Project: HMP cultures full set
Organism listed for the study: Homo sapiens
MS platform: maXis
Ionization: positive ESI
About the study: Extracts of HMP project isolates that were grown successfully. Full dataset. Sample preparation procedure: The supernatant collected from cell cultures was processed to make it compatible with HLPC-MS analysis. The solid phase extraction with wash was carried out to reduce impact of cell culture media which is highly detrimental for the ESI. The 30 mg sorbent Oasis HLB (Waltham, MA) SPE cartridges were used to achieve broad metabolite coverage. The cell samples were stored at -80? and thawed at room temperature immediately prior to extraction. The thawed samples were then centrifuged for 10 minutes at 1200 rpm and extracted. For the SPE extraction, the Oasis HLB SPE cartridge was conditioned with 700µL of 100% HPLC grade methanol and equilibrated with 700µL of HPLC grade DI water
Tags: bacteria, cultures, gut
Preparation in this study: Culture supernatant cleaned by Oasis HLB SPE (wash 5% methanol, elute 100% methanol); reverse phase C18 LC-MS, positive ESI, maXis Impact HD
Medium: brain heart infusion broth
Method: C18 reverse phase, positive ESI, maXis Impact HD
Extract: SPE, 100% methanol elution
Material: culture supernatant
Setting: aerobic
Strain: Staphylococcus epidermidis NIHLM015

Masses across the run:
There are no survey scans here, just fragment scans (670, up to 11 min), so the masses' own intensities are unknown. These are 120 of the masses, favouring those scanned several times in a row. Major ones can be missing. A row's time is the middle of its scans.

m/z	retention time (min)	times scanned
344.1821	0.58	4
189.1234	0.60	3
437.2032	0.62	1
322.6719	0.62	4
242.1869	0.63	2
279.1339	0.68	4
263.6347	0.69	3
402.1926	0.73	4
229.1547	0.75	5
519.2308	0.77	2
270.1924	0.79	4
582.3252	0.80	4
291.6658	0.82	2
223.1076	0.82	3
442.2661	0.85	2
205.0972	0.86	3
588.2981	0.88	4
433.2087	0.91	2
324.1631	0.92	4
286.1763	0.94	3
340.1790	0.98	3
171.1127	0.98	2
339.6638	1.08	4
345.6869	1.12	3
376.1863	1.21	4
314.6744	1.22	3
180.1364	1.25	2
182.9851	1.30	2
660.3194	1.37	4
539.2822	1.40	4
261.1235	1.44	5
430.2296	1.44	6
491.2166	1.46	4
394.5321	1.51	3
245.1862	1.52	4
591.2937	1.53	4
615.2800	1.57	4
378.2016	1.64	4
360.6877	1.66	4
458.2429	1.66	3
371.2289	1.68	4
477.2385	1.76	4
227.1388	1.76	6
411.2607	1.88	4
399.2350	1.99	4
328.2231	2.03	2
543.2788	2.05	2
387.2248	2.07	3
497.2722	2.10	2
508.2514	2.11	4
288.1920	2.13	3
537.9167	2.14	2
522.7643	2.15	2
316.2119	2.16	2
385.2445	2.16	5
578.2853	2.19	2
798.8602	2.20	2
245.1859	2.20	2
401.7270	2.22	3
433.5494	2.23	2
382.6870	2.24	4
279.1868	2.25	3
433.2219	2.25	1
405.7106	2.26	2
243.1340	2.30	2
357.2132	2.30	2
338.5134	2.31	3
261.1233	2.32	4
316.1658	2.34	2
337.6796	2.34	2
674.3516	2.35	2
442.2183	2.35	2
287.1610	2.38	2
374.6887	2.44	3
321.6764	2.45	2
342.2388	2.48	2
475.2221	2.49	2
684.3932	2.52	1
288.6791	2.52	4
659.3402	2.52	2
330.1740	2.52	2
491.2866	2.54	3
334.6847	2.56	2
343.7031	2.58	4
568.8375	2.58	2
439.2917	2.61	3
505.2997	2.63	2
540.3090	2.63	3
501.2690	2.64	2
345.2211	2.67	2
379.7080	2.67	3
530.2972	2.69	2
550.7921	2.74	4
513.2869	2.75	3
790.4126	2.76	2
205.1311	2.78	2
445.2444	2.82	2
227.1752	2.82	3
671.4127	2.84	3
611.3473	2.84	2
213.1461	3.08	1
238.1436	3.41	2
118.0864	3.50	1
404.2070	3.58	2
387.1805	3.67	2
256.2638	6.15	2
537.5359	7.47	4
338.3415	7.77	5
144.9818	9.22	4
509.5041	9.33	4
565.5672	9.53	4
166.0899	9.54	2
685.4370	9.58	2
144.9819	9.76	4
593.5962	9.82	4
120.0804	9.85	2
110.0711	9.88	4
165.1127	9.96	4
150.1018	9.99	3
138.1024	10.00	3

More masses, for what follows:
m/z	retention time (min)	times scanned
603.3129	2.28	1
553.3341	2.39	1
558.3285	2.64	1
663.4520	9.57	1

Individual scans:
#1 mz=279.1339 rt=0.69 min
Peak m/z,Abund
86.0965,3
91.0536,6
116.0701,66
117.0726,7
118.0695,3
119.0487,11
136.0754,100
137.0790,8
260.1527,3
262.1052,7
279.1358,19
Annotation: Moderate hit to tyrosyl-proline, NC(Cc1ccc(O)cc1)C(=O)N1CCCC1C(=O)O; C14H18N2O4 as [M+H]+. The formula is firmer than the structure. Belongs to Organic acids and derivatives > Carboxylic acids and derivatives.

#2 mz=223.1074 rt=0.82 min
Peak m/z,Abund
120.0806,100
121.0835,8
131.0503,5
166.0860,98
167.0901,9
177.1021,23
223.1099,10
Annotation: Glycyl-L-phenylalanine, C11H14N2O3, [M+H]+, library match (level 2). SMILES NCC(=O)NC(Cc1ccccc1)C(=O)O A positional isomer or stereoisomer could give the same spectrum.

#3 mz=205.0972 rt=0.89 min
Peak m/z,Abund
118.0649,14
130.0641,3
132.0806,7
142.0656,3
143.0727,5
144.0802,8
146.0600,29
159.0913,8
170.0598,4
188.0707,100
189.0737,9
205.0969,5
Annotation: Level 2: Tryptophan | C11H12N2O2 | [M+H]+ | NC(Cc1c[nH]c2ccccc12)C(=O)O Ambiguous: O=C(O)CNCc1c[nH]c2ccccc12 fits too. (Organoheterocyclic compounds / Indoles and derivatives)

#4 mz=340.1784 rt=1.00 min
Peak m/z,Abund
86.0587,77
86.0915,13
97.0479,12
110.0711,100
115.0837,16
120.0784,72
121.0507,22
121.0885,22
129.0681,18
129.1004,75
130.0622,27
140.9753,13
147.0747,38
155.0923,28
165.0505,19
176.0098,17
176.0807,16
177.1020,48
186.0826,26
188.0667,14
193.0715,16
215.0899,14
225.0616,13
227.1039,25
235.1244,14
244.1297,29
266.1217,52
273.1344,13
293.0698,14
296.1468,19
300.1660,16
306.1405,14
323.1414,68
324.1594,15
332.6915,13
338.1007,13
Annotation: Likely Alogliptin, Cn1c(=O)cc(N2CCCC(N)C2)n(Cc2ccccc2C#N)c1=O or a close isomer (C18H21N5O2, [M+H]+). This scan alone may not settle the call.
Ranked candidates for C18H21N5O2 [M+H]+:
  Alogliptin, Cn1c(=O)cc(N2CCCC(N)C2)n(Cc2ccccc2C#N)c1=O, p=40%
  not listed, p=60%

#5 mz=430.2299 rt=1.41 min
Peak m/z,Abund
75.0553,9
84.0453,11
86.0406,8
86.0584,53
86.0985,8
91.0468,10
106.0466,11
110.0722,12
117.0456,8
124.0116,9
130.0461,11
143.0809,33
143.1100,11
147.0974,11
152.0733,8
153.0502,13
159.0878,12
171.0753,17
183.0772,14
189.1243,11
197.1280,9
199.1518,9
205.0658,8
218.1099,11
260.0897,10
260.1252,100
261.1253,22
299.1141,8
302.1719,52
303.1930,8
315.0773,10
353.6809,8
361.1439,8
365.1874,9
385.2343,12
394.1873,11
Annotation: Likely formula C18H31N5O7 ([M+H]+, ion C18H32N5O7+). Likely class: Carboxylic acids and derivatives. This scan alone may not settle the call.
Ranked candidates for C18H31N5O7 [M+H]+:
  CC(C)CC(NC(=O)CN)C(=O)N1CC(O)CC1C(=O)NCC(=O)NC(C)C(=O)O (in silico), p=8%
  CCC(C)C(NC(=O)CN)C(=O)N1CC(O)CC1C(=O)NCC(=O)NC(C)C(=O)O (in silico), p=3%
  not listed, p=89%

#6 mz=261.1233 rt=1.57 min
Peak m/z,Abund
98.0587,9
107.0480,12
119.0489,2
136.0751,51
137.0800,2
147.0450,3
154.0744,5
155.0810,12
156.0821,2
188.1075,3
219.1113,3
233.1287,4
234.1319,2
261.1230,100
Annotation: C14H16N2O3, [M+H]+: cyclo(tyrosyl-prolyl) or an isomer (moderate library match). O=C1C(Cc2ccc(O)cc2)N=C(O)C2CCCN12. Compound class: Carboxylic acids and derivatives.

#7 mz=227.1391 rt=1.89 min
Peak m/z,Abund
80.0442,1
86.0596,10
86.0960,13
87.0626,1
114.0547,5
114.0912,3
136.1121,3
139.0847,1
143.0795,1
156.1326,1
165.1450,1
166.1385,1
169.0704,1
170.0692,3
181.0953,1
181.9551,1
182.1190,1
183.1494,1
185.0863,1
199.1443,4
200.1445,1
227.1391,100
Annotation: Formula C11H18N2O3, ion [M+H]+. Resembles cyclo(L-Leu-L-4-Hyp) (CC(C)CC1NC(=O)C2CC(O)CN2C1=O) but not peak for peak; possibly an isomer. Compound class: Organic acids and derivatives > Carboxylic acids and derivatives.

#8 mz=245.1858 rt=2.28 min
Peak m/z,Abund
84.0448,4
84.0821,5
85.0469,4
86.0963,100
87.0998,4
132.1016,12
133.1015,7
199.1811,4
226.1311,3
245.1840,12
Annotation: Likely H-Ile-Leu-OH, CCC(C)C(N)C(=O)NC(CC(C)C)C(=O)O or a close isomer (C12H24N2O3, [M+H]+). Likely class: Carboxylic acids and derivatives.

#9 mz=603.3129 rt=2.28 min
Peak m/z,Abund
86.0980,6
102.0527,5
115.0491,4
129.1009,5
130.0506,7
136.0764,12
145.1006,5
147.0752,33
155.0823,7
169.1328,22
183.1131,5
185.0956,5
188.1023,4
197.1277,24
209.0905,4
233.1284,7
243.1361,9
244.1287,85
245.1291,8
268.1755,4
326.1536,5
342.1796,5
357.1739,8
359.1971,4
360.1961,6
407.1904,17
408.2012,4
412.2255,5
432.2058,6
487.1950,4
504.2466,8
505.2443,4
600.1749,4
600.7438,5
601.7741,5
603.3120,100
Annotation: Peaks explained: 244.1287 C10H18N3O4+, 197.1277 C10H17N2O2+. Likely CC(C)C(N)C(=O)N1CCCC1C(=O)NC(Cc1ccc(O)cc1)C(=O)N1CCCC1C(=O)NC(CCC(N)=O)C(=O)O or a close isomer (C29H42N6O8, [M+H]+). Likely class: Polypeptides.

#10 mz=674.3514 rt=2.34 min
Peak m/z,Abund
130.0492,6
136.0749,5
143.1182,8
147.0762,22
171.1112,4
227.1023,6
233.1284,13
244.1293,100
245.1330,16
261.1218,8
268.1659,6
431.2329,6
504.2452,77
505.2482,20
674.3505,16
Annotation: [M+H]+ of C32H47N7O9; a weak lead is CC(N)C(=O)NC(C(=O)N1CCCC1C(=O)NC(Cc1ccc(O)cc1)C(=O)N1CCCC1C(=O)NC(CCC(N)=O)C(=O)O)C(C)C or something close to it.

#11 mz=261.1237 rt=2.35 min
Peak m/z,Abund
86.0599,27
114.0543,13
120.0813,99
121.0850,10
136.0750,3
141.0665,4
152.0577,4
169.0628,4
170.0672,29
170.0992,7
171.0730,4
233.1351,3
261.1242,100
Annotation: Assigned ions: 120.0813 C8H10N+, 114.0543 C5H8NO2+. Tentative: cyclo(Phe-4-Hyp) (C14H16N2O3, [M+H]+), O=C1NC(Cc2ccccc2)C(=O)N2CC(O)CC12, or a close isomer.

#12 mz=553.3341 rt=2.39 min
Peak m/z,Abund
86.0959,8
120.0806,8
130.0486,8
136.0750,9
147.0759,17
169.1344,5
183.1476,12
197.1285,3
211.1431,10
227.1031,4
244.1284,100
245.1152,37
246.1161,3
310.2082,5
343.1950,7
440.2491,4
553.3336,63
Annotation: [M+H]+ of C26H44N6O7; a weak lead is CC(C)CC(N)C(=O)N1CCCC1C(=O)NC(C(=O)N1CCCC1C(=O)NC(CCC(N)=O)C(=O)O)C(C)C or something close to it.

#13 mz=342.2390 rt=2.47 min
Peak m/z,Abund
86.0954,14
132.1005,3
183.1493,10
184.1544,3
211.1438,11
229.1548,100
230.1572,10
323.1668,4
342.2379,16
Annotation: [M+H]+ of diprotin A (C17H31N3O4); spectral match. CCC(C)C(NC(=O)C1CCCN1C(=O)C(N)C(C)CC)C(=O)O A positional isomer or stereoisomer could give the same spectrum.

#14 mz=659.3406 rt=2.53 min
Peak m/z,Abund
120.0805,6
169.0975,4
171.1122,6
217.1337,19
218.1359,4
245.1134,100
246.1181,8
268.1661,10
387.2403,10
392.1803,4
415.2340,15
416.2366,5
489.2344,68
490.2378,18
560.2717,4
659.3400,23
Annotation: Likely CC(NC(=O)C(N)C(C)C)C(=O)N1CCCC1C(=O)NC(Cc1ccccc1)C(=O)N1CCCC1C(=O)NC(CCC(=O)O)C(=O)O or a close isomer (C32H46N6O9, [M+H]+). Likely class: Carboxylic acids and derivatives.

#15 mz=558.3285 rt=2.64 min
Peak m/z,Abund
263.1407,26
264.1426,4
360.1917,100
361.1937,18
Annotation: Likely CC(C)C(N)C(=O)NC(C(=O)N1CCCC1C(=O)N1CCCC1C(=O)NC(Cc1ccccc1)C(=O)O)C(C)C or a close isomer (C29H43N5O6, [M+H]+). Likely class: Polypeptides.

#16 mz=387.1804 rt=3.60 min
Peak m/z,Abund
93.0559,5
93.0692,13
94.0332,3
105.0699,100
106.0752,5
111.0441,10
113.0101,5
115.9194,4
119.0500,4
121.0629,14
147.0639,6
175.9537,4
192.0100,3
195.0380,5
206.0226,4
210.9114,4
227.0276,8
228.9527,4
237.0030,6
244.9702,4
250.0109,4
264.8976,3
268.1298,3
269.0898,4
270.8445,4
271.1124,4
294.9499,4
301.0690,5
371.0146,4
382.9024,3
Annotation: Tentatively Cc1ccc(C2OC3COC(c4ccc(C)cc4)OC3C(C(O)CO)O2)cc1 (C22H26O6, [M+H]+).
Ranked candidates for C22H26O6 [M+H]+:
  Cc1ccc(C2OC3COC(c4ccc(C)cc4)OC3C(C(O)CO)O2)cc1, p=64%
  not listed, p=36%

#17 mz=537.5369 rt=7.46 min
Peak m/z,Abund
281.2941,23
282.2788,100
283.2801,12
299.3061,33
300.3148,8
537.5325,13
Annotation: Fragments: 299.3061 C18H39N2O+, 282.2788 C18H36NO+, 281.2941 C18H37N2+. [M+H]+ of C34H68N2O2; a weak lead is N-[2-(hexadecanoylamino)ethyl]hexadecanamide, CCCCCCCCCCCCCCCC(=O)NCCNC(=O)CCCCCCCCCCCCCCC or something close to it. Likely class: Fatty Acyls.

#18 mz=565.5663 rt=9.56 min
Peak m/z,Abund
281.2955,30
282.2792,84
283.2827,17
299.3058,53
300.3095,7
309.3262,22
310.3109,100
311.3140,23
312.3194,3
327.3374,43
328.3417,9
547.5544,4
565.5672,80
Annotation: Fragment formulas: 327.3374 C20H43N2O+, 310.3109 C20H40NO+, 299.3058 C18H39N2O+, 282.2792 C18H36NO+. Likely N-[2-(hexadecanoylamino)ethyl]octadecanamide, CCCCCCCCCCCCCCCCCC(=O)NCCNC(=O)CCCCCCCCCCCCCCC or a close isomer (C36H72N2O2, [M+H]+). Likely class: Fatty Acyls.

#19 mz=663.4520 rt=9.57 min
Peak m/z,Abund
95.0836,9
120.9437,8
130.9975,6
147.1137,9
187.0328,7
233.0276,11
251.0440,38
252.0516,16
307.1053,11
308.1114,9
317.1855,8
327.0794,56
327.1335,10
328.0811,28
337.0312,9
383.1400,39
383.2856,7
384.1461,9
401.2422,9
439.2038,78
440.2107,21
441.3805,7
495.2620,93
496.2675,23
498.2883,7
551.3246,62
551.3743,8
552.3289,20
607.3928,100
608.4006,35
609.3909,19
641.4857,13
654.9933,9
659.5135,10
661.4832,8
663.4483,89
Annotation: Assigned ions: 607.3928 C38H56O4P+, 551.3246 C34H48O4P+, 439.2038 C26H32O4P+, 383.1400 C22H24O4P+. [M+H]+ of C42H63O4P. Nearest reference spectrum Tris(2,4-di-tert-butylphenyl)phosphate, CC(C)(C)c1cc(C(C)(C)C)ccc1OP(=O)(Oc1ccc(C(C)(C)C)cc1C(C)(C)C)Oc1ccc(C(C)(C)C)cc1C(C)(C)C; the fit is partial, so an isomer is as likely. Class: Organic acids and derivatives / Organic phosphoric acids and derivatives.

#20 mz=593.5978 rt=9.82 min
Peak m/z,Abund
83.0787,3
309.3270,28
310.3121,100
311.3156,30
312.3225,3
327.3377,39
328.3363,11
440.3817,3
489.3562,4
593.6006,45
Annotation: Assigned product ions: 327.3377 C20H43N2O+, 310.3121 C20H40NO+, 309.3270 C20H41N2+. Likely CCCCCCCCCCCCCCCCCC(=O)NCCNC(=O)CCCCCCCCCCCCCCCCC or a close isomer (C38H76N2O2, [M+H]+). Likely class: Fatty Acyls.

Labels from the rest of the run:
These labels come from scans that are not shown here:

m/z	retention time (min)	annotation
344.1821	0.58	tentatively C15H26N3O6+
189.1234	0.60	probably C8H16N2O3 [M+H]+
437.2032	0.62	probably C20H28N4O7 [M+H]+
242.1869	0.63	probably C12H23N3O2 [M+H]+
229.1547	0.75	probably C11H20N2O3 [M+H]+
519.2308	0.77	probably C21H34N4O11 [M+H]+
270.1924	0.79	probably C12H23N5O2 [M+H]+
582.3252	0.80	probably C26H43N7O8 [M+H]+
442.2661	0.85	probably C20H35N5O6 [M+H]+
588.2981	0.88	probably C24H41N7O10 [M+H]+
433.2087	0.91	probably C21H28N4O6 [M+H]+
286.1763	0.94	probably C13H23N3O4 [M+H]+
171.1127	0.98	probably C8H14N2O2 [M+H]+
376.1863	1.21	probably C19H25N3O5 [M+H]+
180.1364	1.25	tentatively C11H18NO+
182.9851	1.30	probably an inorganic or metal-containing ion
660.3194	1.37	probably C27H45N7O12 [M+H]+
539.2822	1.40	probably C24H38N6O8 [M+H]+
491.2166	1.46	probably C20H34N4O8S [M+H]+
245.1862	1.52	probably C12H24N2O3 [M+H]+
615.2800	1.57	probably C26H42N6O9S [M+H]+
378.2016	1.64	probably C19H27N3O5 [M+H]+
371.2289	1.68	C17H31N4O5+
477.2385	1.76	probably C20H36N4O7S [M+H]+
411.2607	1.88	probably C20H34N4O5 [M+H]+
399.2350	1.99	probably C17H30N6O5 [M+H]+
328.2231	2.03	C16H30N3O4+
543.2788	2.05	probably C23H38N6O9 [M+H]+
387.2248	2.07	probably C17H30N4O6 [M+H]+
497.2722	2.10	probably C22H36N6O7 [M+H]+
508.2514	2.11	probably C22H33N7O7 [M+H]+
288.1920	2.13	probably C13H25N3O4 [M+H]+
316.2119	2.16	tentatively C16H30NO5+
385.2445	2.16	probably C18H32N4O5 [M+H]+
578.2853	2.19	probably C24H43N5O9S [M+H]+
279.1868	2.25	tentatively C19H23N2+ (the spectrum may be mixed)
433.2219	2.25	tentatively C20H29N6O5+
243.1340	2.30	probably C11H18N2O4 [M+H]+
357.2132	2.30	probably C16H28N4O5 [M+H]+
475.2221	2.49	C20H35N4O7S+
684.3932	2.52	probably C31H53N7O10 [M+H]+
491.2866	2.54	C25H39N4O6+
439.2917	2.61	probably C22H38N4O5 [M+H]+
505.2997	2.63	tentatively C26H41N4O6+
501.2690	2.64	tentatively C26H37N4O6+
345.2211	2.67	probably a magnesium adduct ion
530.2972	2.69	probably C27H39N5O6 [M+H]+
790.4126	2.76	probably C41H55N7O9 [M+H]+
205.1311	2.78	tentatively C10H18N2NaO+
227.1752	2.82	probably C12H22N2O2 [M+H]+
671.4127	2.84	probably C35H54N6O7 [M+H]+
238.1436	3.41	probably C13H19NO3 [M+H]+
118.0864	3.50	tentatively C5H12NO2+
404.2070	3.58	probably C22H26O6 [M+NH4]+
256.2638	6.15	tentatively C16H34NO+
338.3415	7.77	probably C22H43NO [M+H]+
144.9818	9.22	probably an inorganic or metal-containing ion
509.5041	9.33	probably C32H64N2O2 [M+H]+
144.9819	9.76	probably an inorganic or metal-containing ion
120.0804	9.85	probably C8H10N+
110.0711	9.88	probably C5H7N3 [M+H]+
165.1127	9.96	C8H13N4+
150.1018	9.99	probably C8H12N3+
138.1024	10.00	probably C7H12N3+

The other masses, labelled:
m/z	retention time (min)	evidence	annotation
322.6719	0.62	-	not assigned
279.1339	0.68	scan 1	tentatively tyrosyl-proline or an isomer, C14H18N2O4 [M+H]+
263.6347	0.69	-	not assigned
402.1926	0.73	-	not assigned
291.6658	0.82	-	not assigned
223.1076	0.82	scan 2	putatively Glycyl-L-phenylalanine, C11H14N2O3 [M+H]+
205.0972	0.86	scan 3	putatively Tryptophan or an isomer, C11H12N2O2 [M+H]+
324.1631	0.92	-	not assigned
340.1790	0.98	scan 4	likely Alogliptin or an isomer, C18H21N5O2 [M+H]+
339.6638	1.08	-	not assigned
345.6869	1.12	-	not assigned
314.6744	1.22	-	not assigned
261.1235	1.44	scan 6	tentatively cyclo(tyrosyl-prolyl) or an isomer, C14H16N2O3 [M+H]+
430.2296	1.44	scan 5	probably C18H31N5O7 [M+H]+
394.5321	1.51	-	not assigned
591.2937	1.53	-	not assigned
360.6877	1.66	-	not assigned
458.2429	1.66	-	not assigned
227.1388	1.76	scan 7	tentatively cyclo(L-Leu-L-4-Hyp) or an isomer, C11H18N2O3 [M+H]+
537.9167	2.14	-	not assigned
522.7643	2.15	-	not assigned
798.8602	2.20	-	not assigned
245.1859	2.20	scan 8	likely H-Ile-Leu-OH or an isomer, C12H24N2O3 [M+H]+
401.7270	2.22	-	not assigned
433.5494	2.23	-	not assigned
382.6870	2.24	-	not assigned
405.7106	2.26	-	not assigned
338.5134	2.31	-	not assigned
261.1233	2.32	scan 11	tentatively cyclo(Phe-4-Hyp) or an isomer, C14H16N2O3 [M+H]+
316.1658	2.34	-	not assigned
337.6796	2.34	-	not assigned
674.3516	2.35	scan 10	tentatively CC(N)C(=O)NC(C(=O)N1CCCC1C(=O)NC(Cc1ccc(O)cc1)C(=O)N1CCCC1C(=O)NC(CCC(N)=O)C(=O)O)C(C)C or an isomer, C32H47N7O9 [M+H]+
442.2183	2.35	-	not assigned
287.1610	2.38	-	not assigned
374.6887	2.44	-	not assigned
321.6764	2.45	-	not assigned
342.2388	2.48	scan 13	putatively diprotin A or an isomer, C17H31N3O4 [M+H]+
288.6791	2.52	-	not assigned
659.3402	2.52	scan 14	likely CC(NC(=O)C(N)C(C)C)C(=O)N1CCCC1C(=O)NC(Cc1ccccc1)C(=O)N1CCCC1C(=O)NC(CCC(=O)O)C(=O)O or an isomer, C32H46N6O9 [M+H]+
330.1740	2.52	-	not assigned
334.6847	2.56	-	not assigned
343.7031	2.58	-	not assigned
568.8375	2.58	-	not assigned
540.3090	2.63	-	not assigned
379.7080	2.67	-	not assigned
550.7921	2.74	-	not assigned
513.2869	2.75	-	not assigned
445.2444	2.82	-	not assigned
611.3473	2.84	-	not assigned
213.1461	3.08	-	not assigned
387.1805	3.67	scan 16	tentatively Cc1ccc(C2OC3COC(c4ccc(C)cc4)OC3C(C(O)CO)O2)cc1, C22H26O6 [M+H]+
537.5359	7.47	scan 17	tentatively N-[2-(hexadecanoylamino)ethyl]hexadecanamide or an isomer, C34H68N2O2 [M+H]+, usually a lab contaminant
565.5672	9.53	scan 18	likely N-[2-(hexadecanoylamino)ethyl]octadecanamide or an isomer, C36H72N2O2 [M+H]+, usually a lab contaminant
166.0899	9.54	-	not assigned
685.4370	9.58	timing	probably [M+Na]+ of the molecule that gives 663.4520 (tentatively Tris(2,4-di-tert-butylphenyl)phosphate or an isomer), usually a lab contaminant
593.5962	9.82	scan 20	likely CCCCCCCCCCCCCCCCCC(=O)NCCNC(=O)CCCCCCCCCCCCCCCCC or an isomer, C38H76N2O2 [M+H]+, usually a lab contaminant
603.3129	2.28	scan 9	likely CC(C)C(N)C(=O)N1CCCC1C(=O)NC(Cc1ccc(O)cc1)C(=O)N1CCCC1C(=O)NC(CCC(N)=O)C(=O)O or an isomer, C29H42N6O8 [M+H]+
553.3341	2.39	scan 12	tentatively CC(C)CC(N)C(=O)N1CCCC1C(=O)NC(C(=O)N1CCCC1C(=O)NC(CCC(N)=O)C(=O)O)C(C)C or an isomer, C26H44N6O7 [M+H]+
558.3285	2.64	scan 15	likely CC(C)C(N)C(=O)NC(C(=O)N1CCCC1C(=O)N1CCCC1C(=O)NC(Cc1ccccc1)C(=O)O)C(C)C or an isomer, C29H43N5O6 [M+H]+
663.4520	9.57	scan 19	tentatively Tris(2,4-di-tert-butylphenyl)phosphate or an isomer, C42H63O4P [M+H]+, usually a lab contaminant

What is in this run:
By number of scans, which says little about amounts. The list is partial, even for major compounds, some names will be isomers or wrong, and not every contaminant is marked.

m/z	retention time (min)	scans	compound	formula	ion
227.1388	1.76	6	tentatively cyclo(L-Leu-L-4-Hyp) or an isomer	C11H18N2O3	[M+H]+
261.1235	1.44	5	tentatively cyclo(tyrosyl-prolyl) or an isomer	C14H16N2O3	[M+H]+
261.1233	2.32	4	tentatively cyclo(Phe-4-Hyp) or an isomer	C14H16N2O3	[M+H]+
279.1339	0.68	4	tentatively tyrosyl-proline or an isomer	C14H18N2O4	[M+H]+
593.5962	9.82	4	likely CCCCCCCCCCCCCCCCCC(=O)NCCNC(=O)CCCCCCCCCCCCCCCCC or an isomer, usually a lab contaminant	C38H76N2O2	[M+H]+
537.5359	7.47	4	tentatively N-[2-(hexadecanoylamino)ethyl]hexadecanamide or an isomer, usually a lab contaminant	C34H68N2O2	[M+H]+
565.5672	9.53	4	likely N-[2-(hexadecanoylamino)ethyl]octadecanamide or an isomer, usually a lab contaminant	C36H72N2O2	[M+H]+
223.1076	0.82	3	putatively Glycyl-L-phenylalanine	C11H14N2O3	[M+H]+
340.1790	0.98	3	likely Alogliptin or an isomer	C18H21N5O2	[M+H]+
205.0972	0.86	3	putatively Tryptophan or an isomer	C11H12N2O2	[M+H]+
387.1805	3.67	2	tentatively Cc1ccc(C2OC3COC(c4ccc(C)cc4)OC3C(C(O)CO)O2)cc1	C22H26O6	[M+H]+
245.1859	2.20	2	likely H-Ile-Leu-OH or an isomer	C12H24N2O3	[M+H]+
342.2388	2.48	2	putatively diprotin A or an isomer	C17H31N3O4	[M+H]+
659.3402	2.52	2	likely CC(NC(=O)C(N)C(C)C)C(=O)N1CCCC1C(=O)NC(Cc1ccccc1)C(=O)N1CCCC1C(=O)NC(CCC(=O)O)C(=O)O or an isomer	C32H46N6O9	[M+H]+
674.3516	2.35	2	tentatively CC(N)C(=O)NC(C(=O)N1CCCC1C(=O)NC(Cc1ccc(O)cc1)C(=O)N1CCCC1C(=O)NC(CCC(N)=O)C(=O)O)C(C)C or an isomer	C32H47N7O9	[M+H]+
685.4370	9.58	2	tentatively Tris(2,4-di-tert-butylphenyl)phosphate or an isomer, usually a lab contaminant	C42H63O4P	probably [M+Na]+
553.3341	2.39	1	tentatively CC(C)CC(N)C(=O)N1CCCC1C(=O)NC(C(=O)N1CCCC1C(=O)NC(CCC(N)=O)C(=O)O)C(C)C or an isomer	C26H44N6O7	[M+H]+
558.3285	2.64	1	likely CC(C)C(N)C(=O)NC(C(=O)N1CCCC1C(=O)N1CCCC1C(=O)NC(Cc1ccccc1)C(=O)O)C(C)C or an isomer	C29H43N5O6	[M+H]+
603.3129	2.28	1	likely CC(C)C(N)C(=O)N1CCCC1C(=O)NC(Cc1ccc(O)cc1)C(=O)N1CCCC1C(=O)NC(CCC(N)=O)C(=O)O or an isomer	C29H42N6O8	[M+H]+